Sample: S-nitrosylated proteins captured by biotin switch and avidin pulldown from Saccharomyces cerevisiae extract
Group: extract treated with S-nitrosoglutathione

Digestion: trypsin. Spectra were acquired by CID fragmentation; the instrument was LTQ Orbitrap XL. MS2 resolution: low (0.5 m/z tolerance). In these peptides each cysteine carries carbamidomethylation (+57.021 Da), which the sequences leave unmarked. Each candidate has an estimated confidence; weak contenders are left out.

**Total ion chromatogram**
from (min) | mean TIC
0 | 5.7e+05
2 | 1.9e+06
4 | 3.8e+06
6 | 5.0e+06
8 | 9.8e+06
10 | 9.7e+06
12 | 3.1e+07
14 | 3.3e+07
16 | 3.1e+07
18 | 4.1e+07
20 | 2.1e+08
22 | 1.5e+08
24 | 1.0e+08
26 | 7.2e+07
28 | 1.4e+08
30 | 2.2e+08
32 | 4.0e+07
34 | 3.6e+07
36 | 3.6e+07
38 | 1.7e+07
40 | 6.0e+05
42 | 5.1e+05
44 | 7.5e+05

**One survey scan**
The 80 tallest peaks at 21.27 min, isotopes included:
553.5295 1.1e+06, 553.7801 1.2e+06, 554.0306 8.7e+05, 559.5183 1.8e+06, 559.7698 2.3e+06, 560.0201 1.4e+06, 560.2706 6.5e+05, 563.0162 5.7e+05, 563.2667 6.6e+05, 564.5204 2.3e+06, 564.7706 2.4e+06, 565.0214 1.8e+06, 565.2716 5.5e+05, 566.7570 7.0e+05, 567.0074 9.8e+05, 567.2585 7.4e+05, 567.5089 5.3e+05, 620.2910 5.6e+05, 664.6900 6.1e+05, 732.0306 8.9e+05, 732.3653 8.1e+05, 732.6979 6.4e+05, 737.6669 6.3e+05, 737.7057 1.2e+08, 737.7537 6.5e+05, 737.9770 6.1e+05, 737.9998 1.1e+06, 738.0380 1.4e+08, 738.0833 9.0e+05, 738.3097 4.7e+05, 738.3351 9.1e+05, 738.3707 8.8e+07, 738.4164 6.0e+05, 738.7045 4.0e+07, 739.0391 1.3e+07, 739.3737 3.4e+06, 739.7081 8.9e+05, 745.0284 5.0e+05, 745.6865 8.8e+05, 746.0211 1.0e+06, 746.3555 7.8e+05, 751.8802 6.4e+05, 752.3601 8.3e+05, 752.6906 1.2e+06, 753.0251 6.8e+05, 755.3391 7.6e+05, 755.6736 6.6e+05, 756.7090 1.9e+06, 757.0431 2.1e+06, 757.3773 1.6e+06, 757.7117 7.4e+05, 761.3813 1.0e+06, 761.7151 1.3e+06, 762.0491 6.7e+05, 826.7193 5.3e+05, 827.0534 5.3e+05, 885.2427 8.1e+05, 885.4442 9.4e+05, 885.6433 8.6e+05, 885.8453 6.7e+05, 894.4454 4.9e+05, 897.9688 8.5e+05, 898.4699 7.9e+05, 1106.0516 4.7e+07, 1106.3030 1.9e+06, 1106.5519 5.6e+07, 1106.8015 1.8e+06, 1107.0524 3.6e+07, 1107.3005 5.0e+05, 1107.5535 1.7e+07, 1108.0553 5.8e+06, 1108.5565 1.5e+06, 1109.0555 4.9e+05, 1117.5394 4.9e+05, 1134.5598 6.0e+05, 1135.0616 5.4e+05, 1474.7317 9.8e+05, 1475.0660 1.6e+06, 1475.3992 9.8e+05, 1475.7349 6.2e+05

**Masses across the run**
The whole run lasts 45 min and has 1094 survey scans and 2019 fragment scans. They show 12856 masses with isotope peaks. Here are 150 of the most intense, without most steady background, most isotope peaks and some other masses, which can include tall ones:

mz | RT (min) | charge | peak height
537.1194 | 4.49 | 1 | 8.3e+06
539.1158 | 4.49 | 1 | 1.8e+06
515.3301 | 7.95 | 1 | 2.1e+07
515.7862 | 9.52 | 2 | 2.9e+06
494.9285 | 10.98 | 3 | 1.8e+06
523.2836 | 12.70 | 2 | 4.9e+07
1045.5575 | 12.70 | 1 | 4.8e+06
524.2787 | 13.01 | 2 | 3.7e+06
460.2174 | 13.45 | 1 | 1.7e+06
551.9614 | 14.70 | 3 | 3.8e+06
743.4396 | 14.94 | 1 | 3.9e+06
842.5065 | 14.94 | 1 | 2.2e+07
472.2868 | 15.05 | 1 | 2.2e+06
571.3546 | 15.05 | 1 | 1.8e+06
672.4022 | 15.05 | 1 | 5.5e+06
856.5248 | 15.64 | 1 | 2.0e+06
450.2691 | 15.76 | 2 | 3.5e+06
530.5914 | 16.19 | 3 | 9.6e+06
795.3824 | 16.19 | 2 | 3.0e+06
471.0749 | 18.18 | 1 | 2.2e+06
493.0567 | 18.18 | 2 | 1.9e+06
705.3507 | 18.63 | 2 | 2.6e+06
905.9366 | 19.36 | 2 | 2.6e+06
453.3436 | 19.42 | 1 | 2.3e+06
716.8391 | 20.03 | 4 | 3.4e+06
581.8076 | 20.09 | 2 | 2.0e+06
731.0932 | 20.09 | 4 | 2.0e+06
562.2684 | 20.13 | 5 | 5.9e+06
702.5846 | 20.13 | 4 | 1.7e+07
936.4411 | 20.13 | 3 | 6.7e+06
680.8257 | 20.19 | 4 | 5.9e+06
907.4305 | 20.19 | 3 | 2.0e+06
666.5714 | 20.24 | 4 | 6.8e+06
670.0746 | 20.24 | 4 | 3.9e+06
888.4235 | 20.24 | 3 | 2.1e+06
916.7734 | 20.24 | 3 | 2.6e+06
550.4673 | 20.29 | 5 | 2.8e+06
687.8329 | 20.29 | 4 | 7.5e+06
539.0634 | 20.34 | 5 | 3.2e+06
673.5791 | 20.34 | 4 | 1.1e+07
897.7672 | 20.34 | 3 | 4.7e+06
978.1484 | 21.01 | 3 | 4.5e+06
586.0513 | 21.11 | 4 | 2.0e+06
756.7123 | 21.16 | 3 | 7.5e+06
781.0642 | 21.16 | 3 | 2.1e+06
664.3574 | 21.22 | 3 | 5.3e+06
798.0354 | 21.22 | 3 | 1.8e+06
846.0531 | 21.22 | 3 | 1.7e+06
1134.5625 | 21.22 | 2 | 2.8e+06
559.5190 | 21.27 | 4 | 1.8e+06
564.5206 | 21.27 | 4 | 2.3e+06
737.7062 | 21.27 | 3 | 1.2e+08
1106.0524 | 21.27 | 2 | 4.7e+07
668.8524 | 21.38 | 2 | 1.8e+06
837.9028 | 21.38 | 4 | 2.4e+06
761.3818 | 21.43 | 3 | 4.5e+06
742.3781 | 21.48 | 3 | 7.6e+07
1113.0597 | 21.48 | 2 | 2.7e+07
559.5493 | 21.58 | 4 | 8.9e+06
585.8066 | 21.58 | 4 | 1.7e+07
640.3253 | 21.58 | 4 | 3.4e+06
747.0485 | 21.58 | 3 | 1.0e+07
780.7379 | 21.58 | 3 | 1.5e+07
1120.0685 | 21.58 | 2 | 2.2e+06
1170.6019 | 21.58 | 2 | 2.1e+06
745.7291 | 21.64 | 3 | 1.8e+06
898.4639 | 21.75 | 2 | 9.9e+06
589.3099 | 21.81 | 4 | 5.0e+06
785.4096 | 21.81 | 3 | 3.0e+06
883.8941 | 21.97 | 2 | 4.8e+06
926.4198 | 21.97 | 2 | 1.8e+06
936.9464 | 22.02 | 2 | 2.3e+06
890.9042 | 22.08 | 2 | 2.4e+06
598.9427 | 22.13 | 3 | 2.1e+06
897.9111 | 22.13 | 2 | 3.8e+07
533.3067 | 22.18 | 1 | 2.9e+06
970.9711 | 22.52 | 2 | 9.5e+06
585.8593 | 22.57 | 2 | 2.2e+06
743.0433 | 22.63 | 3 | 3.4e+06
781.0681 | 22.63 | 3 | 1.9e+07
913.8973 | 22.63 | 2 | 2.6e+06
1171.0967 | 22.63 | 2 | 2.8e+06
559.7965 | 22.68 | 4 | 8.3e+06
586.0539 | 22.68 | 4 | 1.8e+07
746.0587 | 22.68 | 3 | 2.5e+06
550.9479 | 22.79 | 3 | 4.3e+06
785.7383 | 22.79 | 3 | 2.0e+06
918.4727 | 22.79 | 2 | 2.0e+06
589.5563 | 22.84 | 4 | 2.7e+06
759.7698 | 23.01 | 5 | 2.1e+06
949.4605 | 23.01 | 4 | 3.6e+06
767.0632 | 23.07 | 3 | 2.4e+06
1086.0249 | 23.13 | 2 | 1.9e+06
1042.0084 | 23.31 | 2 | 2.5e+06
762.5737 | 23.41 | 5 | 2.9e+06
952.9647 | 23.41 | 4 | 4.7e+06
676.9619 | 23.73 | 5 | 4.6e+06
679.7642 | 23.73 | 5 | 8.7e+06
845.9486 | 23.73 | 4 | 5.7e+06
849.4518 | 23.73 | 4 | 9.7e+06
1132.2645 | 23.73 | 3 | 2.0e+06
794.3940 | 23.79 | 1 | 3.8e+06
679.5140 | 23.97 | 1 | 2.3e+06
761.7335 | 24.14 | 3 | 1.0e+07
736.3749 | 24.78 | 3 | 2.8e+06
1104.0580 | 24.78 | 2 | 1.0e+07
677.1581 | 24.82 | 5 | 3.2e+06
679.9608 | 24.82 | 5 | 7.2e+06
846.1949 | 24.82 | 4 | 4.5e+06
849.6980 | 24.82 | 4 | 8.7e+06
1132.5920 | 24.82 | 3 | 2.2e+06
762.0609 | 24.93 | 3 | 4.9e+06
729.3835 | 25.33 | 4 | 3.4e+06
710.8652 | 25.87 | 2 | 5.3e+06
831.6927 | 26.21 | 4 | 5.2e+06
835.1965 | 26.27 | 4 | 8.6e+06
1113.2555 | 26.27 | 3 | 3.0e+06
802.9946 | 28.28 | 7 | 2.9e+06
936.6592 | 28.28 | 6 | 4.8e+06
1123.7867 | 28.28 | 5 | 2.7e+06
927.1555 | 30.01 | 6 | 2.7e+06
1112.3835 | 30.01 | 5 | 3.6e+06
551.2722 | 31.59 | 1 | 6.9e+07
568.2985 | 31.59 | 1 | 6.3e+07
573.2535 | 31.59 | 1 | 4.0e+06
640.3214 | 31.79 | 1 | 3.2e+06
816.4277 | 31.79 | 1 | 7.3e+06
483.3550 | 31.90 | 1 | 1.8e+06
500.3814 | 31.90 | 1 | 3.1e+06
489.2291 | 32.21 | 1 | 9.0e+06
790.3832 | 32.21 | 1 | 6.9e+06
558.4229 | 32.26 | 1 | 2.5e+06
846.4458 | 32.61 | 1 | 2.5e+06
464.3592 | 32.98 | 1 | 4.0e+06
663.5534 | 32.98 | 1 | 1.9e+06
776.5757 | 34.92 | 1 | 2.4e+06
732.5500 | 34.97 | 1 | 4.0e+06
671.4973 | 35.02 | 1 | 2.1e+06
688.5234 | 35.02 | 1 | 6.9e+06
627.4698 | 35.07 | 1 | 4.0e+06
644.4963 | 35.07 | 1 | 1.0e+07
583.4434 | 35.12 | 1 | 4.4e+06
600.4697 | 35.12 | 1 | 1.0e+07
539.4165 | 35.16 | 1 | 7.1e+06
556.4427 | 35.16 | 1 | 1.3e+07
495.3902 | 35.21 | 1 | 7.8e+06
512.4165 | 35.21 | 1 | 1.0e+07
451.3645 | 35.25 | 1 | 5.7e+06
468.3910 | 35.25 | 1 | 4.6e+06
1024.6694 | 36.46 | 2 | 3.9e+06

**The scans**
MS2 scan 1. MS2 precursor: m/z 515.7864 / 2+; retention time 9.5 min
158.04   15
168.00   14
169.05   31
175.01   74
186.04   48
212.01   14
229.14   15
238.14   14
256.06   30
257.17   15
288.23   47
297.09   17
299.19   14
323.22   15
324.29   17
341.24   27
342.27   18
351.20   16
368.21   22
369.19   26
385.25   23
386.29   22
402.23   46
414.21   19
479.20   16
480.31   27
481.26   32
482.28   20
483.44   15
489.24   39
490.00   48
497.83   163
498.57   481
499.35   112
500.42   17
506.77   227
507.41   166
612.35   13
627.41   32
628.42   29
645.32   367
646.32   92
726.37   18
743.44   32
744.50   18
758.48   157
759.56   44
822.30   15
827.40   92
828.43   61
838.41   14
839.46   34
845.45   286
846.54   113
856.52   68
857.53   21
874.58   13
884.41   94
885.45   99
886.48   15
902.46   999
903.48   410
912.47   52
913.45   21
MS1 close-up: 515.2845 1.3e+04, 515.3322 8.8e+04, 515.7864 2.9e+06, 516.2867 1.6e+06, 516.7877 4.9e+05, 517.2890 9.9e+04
Putative peptide: KGSLENNIR
P(correct): 0.98
Fragment annotation:
  175.01 y1
  288.23 y2
  402.23 y3
  645.32 y5
  758.48 y6
  845.45 y7
  902.46 y8
  186.04 b2
  743.44 b7
  856.52 b8
  385.25 y3-NH3
  627.41 y5-H2O
  827.40 y7-H2O
  884.41 y8-H2O
  885.45 y8-NH3
  169.05 b2-NH3
  256.06 b3-NH3
  368.21 b4-H2O
  369.19 b4-NH3
  839.46 b8-NH3
  506.77 parent-H2O++
  646.32 y5 iso1
  744.50 b7 iso1
  759.56 y6 iso1
  846.54 y7 iso1
  857.53 b8 iso1
  886.48 y8-NH3 iso1
  903.48 y8 iso1

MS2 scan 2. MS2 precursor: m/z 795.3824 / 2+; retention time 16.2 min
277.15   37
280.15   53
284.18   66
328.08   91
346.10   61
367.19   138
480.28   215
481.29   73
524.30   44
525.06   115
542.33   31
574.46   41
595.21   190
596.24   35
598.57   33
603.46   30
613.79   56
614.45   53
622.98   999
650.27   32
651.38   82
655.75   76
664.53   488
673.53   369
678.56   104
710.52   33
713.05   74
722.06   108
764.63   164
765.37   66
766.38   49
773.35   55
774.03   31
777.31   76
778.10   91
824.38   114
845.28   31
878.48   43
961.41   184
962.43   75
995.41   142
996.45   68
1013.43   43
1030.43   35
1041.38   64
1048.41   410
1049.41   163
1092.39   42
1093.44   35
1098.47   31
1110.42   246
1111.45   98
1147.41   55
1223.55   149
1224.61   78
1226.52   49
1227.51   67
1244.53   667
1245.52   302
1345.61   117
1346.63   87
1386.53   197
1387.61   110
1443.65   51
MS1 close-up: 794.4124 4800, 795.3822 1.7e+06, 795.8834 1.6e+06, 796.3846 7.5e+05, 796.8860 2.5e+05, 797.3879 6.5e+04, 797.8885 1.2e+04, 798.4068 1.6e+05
Putative peptide: FPTPVSHNDDLYGK
P(correct): 0.99
Fragment annotation:
  367.19 y3
  480.28 y4
  595.21 y5
  824.38 y7
  961.41 y8
  1048.41 y9
  1147.41 y10
  574.46 y10++
  1244.53 y11
  622.98 y11++
  1345.61 y12
  673.53 y12++
  722.06 y13++
  346.10 b3
  542.33 b5
  766.38 b7
  995.41 b9
  1110.42 b10
  1223.55 b11
  1386.53 b12
  1443.65 b13
  1030.43 y9-H2O
  1226.52 y11-H2O
  1227.51 y11-NH3
  613.79 y11-H2O++
  664.53 y12-H2O++
  328.08 b3-H2O
  524.30 b5-H2O
  1092.39 b10-H2O
  596.24 y5 iso1
  962.43 y8 iso1
  996.45 b9 iso1
  1049.41 y9 iso1
  1111.45 b10 iso1
  1224.61 b11 iso1
  1245.52 y11 iso1
  1346.63 y12 iso1
  1387.61 b12 iso1

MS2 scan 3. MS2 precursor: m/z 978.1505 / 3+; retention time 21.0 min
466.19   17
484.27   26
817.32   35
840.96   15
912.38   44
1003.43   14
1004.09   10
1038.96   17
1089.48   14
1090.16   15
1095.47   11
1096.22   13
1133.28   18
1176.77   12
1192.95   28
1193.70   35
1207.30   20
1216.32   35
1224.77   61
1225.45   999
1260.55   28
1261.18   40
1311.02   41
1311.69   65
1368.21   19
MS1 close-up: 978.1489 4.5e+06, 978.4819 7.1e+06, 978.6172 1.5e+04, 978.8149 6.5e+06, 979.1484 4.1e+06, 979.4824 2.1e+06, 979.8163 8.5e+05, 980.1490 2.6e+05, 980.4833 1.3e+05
Putative peptide: VVITAPSSTAPM[Oxidation]FVM[Oxidation]GVNEDKYTSDLK
P(correct): 0.85
Fragment annotation:
  1311.69 y11
  1225.45 y22++
  817.32 y22+++
  1260.55 y23++
  1311.02 y24++
  912.38 y25+++
  484.27 b5
  1216.32 y22-H2O++

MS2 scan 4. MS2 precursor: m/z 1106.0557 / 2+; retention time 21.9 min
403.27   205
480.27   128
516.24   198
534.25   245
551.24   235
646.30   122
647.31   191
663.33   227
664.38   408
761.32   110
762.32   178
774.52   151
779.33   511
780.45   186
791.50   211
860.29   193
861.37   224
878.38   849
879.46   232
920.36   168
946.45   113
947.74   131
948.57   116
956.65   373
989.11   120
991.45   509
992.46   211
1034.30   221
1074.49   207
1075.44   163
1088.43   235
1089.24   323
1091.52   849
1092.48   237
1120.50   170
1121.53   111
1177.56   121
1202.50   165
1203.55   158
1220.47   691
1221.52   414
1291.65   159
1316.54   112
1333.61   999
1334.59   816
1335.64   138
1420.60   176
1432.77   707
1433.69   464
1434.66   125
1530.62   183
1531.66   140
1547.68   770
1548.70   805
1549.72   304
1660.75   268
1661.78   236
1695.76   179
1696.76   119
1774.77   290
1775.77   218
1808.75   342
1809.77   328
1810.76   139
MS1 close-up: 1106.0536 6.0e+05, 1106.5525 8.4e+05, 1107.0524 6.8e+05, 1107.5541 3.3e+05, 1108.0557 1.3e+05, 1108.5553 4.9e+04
Putative peptide: LGEHNIDVLEGNEQFINAAK
P(correct): 0.99
Fragment annotation:
  403.27 y4
  516.24 y5
  663.33 y6
  791.50 y7
  920.36 y8
  1091.52 y10
  1220.47 y11
  1333.61 y12
  1432.77 y13
  1547.68 y14
  774.52 y14++
  1660.75 y15
  1774.77 y16
  956.65 y17++
  551.24 b5
  664.38 b6
  779.33 b7
  878.38 b8
  991.45 b9
  1120.50 b10
  1177.56 b11
  1291.65 b12
  1420.60 b13
  1548.70 b14
  1695.76 b15
  1808.75 b16
  1074.49 y10-NH3
  1202.50 y11-H2O
  1316.54 y12-NH3
  534.25 b5-NH3
  647.31 b6-NH3
  761.32 b7-H2O
  762.32 b7-NH3
  860.29 b8-H2O
  861.37 b8-NH3
  1530.62 b14-H2O
  646.30 b6-H2O or y6-NH3
  780.45 b7 iso1
  879.46 b8 iso1
  992.46 b9 iso1
  1075.44 y10-NH3 iso1
  1092.48 y10 iso1
  1121.53 b10 iso1
  1221.52 y11 iso1
  1334.59 y12 iso1
  1433.69 y13 iso1
  1549.72 b14 iso1
  1661.78 y15 iso1
  1696.76 b15 iso1
  1775.77 y16 iso1
  1809.77 b16 iso1

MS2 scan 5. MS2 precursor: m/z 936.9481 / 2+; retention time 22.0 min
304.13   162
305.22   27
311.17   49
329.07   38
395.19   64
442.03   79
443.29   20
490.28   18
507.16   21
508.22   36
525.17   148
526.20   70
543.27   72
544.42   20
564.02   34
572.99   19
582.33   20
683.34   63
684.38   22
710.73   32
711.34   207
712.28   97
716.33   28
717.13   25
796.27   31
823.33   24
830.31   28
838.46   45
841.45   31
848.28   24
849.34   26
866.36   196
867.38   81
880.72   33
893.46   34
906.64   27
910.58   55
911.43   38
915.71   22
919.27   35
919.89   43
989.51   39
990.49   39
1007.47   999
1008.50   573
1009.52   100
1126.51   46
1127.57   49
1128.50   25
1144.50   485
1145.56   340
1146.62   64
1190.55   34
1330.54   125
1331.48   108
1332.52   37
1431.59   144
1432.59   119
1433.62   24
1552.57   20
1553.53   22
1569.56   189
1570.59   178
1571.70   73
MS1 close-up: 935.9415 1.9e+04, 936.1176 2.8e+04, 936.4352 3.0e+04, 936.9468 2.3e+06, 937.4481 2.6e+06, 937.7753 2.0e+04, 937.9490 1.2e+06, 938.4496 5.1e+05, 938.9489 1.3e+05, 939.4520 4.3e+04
Putative peptide: [Acetyl]-ATNITWHPNLTYDER
P(correct): 0.99
Fragment annotation:
  304.13 y2
  582.33 y4
  683.34 y5
  796.27 y6
  1007.47 y8
  1144.50 y9
  1330.54 y10
  1431.59 y11
  716.33 y11++
  329.07 b3
  543.27 b5
  866.36 b7
  1190.55 b10
  1569.56 b13
  893.46 y7-NH3
  989.51 y8-H2O
  1126.51 y9-H2O
  1127.57 y9-NH3
  311.17 b3-H2O
  525.17 b5-H2O
  711.34 b6-H2O
  848.28 b7-H2O
  849.34 b7-NH3
  838.46 a7
  544.42 b5 iso1
  684.38 y5 iso1
  867.38 b7 iso1
  1008.50 y8 iso1
  1128.50 y9-NH3 iso1
  1145.56 y9 iso1
  1331.48 y10 iso1
  1432.59 y11 iso1
  1570.59 b13 iso1

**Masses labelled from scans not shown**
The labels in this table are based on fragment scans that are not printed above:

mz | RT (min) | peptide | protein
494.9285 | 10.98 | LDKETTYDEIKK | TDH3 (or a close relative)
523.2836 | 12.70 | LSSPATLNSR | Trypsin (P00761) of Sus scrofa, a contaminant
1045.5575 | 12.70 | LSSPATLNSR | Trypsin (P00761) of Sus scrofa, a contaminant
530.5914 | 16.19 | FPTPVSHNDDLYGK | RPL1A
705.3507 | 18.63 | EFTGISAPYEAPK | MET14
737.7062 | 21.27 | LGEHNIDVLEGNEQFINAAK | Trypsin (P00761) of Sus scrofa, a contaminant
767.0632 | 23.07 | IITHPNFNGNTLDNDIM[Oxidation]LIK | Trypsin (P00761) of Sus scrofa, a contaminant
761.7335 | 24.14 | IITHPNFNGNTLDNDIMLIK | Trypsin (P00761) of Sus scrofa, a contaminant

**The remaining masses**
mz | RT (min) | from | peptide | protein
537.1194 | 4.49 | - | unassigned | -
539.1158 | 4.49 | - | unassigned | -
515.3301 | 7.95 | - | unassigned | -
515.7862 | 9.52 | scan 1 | KGSLENNIR | RPL10
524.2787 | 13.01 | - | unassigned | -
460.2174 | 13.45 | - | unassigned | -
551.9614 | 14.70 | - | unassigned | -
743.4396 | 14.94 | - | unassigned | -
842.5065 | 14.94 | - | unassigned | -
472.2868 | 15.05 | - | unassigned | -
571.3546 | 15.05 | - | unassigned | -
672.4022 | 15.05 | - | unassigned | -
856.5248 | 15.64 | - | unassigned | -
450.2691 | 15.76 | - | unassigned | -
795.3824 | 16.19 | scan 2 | FPTPVSHNDDLYGK | RPL1A
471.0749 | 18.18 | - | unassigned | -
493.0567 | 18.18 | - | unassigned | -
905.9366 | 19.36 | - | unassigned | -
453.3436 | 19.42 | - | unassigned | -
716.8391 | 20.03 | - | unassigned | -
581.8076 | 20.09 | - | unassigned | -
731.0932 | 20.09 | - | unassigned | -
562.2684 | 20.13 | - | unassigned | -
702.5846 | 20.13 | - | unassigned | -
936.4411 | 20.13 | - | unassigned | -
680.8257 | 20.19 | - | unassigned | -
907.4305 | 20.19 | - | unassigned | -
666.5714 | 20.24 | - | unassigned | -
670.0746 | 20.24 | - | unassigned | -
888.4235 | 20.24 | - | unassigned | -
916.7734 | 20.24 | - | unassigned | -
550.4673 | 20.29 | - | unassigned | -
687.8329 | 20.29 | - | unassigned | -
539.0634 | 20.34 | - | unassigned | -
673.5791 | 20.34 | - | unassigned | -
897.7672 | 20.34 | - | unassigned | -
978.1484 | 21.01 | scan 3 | VVITAPSSTAPM[Oxidation]FVM[Oxidation]GVNEDKYTSDLK | a variant or close relative of TDH3
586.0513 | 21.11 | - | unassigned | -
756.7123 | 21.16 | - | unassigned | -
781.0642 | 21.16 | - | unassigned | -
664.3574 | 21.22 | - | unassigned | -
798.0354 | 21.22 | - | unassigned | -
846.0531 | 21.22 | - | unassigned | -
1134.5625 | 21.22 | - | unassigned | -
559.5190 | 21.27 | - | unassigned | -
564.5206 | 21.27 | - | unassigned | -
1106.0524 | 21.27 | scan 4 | LGEHNIDVLEGNEQFINAAK | Trypsin (P00761) of Sus scrofa, a contaminant
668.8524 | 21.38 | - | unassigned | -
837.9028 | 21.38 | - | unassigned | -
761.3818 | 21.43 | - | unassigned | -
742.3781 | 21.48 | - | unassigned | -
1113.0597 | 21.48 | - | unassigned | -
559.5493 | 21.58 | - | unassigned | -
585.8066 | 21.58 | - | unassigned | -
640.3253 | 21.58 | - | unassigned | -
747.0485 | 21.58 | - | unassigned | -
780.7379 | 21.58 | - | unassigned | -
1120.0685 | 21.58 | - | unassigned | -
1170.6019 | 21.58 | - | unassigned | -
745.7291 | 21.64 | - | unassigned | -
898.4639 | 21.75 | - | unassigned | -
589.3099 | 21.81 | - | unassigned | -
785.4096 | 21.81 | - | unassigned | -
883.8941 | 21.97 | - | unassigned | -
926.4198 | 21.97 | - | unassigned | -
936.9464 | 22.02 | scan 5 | [Acetyl]-ATNITWHPNLTYDER | MET14
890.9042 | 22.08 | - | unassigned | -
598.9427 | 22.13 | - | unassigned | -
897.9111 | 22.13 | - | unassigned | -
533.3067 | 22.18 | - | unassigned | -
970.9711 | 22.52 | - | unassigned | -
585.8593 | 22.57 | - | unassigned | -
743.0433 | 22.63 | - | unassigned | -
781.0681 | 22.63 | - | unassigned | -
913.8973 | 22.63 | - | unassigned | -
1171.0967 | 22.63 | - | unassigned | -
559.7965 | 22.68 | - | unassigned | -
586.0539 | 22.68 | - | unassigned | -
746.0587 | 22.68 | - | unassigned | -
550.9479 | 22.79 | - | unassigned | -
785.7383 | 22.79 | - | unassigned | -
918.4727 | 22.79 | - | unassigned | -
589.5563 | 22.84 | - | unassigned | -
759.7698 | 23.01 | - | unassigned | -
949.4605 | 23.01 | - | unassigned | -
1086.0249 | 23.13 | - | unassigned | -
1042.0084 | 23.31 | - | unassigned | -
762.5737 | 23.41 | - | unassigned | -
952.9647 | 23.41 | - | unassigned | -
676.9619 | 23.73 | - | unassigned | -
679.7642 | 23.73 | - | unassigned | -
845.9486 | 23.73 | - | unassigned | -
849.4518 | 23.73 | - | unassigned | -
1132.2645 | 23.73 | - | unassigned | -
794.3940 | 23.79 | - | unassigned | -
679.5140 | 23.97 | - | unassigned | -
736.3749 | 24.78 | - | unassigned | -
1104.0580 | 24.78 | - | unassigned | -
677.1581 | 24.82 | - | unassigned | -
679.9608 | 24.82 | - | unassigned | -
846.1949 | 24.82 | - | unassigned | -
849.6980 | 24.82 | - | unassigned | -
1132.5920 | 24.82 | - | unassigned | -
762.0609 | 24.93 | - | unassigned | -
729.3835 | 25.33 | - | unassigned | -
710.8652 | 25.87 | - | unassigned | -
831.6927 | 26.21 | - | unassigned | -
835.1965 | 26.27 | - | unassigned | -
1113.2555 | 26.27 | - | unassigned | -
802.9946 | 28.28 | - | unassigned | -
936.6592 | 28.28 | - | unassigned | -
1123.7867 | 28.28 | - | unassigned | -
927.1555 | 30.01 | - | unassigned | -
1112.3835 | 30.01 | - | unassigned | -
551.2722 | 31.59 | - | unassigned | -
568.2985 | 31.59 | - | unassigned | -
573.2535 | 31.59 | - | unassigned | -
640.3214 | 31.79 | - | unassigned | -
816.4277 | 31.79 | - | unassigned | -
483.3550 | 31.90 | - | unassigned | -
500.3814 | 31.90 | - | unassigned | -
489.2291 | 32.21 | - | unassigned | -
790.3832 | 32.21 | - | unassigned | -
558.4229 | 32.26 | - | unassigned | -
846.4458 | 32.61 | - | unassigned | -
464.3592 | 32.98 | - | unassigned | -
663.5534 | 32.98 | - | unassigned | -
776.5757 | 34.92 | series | likely an ethoxylated polymer, one of a series 44.026 Da apart in neutral mass | -
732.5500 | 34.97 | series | likely an ethoxylated polymer, one of a series 44.026 Da apart in neutral mass | -
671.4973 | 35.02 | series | likely an ethoxylated polymer, one of a series 44.026 Da apart in neutral mass | -
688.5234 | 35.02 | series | likely an ethoxylated polymer, one of a series 44.026 Da apart in neutral mass | -
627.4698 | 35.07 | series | likely an ethoxylated polymer, one of a series 44.026 Da apart in neutral mass | -
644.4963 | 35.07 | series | likely an ethoxylated polymer, one of a series 44.026 Da apart in neutral mass | -
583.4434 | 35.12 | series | likely an ethoxylated polymer, one of a series 44.026 Da apart in neutral mass | -
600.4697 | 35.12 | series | likely an ethoxylated polymer, one of a series 44.026 Da apart in neutral mass | -
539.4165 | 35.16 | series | likely an ethoxylated polymer, one of a series 44.026 Da apart in neutral mass | -
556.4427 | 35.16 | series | likely an ethoxylated polymer, one of a series 44.026 Da apart in neutral mass | -
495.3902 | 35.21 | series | likely an ethoxylated polymer, one of a series 44.026 Da apart in neutral mass | -
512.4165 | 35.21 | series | likely an ethoxylated polymer, one of a series 44.026 Da apart in neutral mass | -
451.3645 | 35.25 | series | likely an ethoxylated polymer, one of a series 44.026 Da apart in neutral mass | -
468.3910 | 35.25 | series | likely an ethoxylated polymer, one of a series 44.026 Da apart in neutral mass | -
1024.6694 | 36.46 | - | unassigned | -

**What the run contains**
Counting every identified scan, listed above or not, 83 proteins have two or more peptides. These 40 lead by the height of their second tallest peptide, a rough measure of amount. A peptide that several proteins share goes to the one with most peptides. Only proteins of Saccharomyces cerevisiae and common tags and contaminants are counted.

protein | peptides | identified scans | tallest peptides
Trypsin (P00761, Sus scrofa), a common contaminant | 4 | 21 | 1.2e+08 4.9e+07 1.0e+07
Large ribosomal subunit protein uL1A (RPL1A, P0CX43) | 12 | 20 | 9.6e+06 9.0e+06 9.0e+06
Glyceraldehyde-3-phosphate dehydrogenase 3 (TDH3, P00359) | 22 | 29 | 1.0e+07 7.9e+06 7.6e+06
Small ribosomal subunit protein eS8A (RPS8A, P0CX39) | 9 | 13 | 8.9e+06 7.8e+06 7.0e+06
Small ribosomal subunit protein eS6A (RPS6A, P0CX37) | 10 | 11 | 7.8e+06 6.4e+06 4.1e+06
Large ribosomal subunit protein uL6A (RPL9A, P05738) | 6 | 7 | 8.4e+06 6.2e+06 5.3e+06
Fructose-bisphosphate aldolase (FBA1, P14540) | 16 | 26 | 7.1e+06 6.0e+06 5.1e+06
Small ribosomal subunit protein uS2B (RPS0B, P46654) (or a close relative) | 7 | 10 | 6.0e+06 5.9e+06 3.0e+06
Large ribosomal subunit protein uL16 (RPL10, P41805) | 16 | 20 | 1.8e+07 4.8e+06 4.4e+06
Small ribosomal subunit protein uS3 (RPS3, P05750) | 13 | 14 | 4.9e+06 4.1e+06 3.2e+06
Elongation factor 1-alpha (TEF1, P02994) | 8 | 11 | 3.4e+06 3.0e+06 2.5e+06
Small ribosomal subunit protein uS7 (RPS5, P26783) | 10 | 11 | 3.3e+06 2.8e+06 1.6e+06
Translationally-controlled tumor protein homolog (TMA19, P35691) | 6 | 8 | 6.9e+06 2.8e+06 1.7e+06
Small ribosomal subunit protein eS1B (RPS1B, P23248) | 17 | 20 | 2.7e+06 2.7e+06 2.4e+06
Transaldolase (TAL1, P15019) | 14 | 14 | 2.6e+06 2.6e+06 2.1e+06
Alcohol dehydrogenase 1 (ADH1, P00330) | 10 | 10 | 4.7e+06 2.5e+06 1.7e+06
Small ribosomal subunit protein eS4B (RPS4B, P0CX36) | 11 | 15 | 7.2e+06 2.3e+06 2.2e+06
Adenylyl-sulfate kinase (MET14, Q02196) | 4 | 4 | 2.6e+06 2.3e+06 3.5e+04
Large ribosomal subunit protein eL15A (RPL15A, P05748) | 7 | 8 | 2.4e+06 2.2e+06 2.2e+06
Large ribosomal subunit protein eL8B (RPL8B, P29453) | 13 | 15 | 2.8e+06 2.1e+06 1.4e+06
Small ribosomal subunit protein eS1A (RPS1A, P33442) | 4 | 4 | 2.7e+06 2.1e+06 5.2e+05
ADP,ATP carrier protein 2 (PET9, P18239) | 10 | 11 | 3.0e+06 1.9e+06 1.6e+06
SEC14 cytosolic factor (SEC14, P24280) | 11 | 11 | 2.0e+06 1.8e+06 1.8e+06
Large ribosomal subunit protein uL18 (RPL5, P26321) | 9 | 10 | 3.0e+06 1.8e+06 1.7e+06
Small ribosomal subunit protein uS5 (RPS2, P25443) | 6 | 8 | 1.4e+06 1.3e+06 1.2e+06
Small ribosomal subunit protein RACK1 (ASC1, P38011) | 8 | 8 | 1.3e+06 1.2e+06 7.2e+05
GTP-binding nuclear protein GSP1/CNR1 (GSP1, P32835) (or a close relative) | 6 | 6 | 1.6e+06 1.2e+06 1.0e+06
Pyruvate decarboxylase isozyme 1 (PDC1, P06169) | 11 | 12 | 1.8e+06 1.1e+06 9.7e+05
Keratin, type II cytoskeletal 1 (KRT1, P04264, Homo sapiens), a common contaminant | 8 | 8 | 1.2e+06 1.1e+06 4.4e+05
Non-selective voltage-gated ion channel 1 (POR1, P04840) | 7 | 7 | 1.6e+06 1.1e+06 1.0e+06
Pyruvate kinase 1 (CDC19, P00549) | 10 | 10 | 1.6e+06 1.0e+06 7.8e+05
Glycerol-1-phosphate phosphohydrolase 1 (GPP1, P41277) | 5 | 6 | 2.2e+06 1.0e+06 8.6e+05
ATP phosphoribosyltransferase (HIS1, P00498) | 6 | 6 | 1.5e+06 9.9e+05 9.2e+05
Phosphomannomutase (SEC53, P07283) | 5 | 5 | 1.2e+06 9.6e+05 8.1e+05
Deoxyhypusine hydroxylase (LIA1, P47120) | 9 | 9 | 1.1e+06 8.5e+05 7.8e+05
Glyceraldehyde-3-phosphate dehydrogenase 2 (TDH2, P00358) | 2 | 3 | 1.2e+06 8.3e+05
Protein BMH1 (BMH1, P29311) | 8 | 9 | 8.7e+05 8.0e+05 6.5e+05
rRNA 2'-O-methyltransferase fibrillarin (NOP1, P15646) | 5 | 5 | 8.0e+05 7.8e+05 3.5e+05
Cytochrome c oxidase subunit 2 (COX2, P00410) | 3 | 3 | 8.5e+05 7.0e+05 6.9e+05
Adenosine kinase (ADO1, P47143) | 7 | 8 | 2.0e+06 6.8e+05 4.5e+05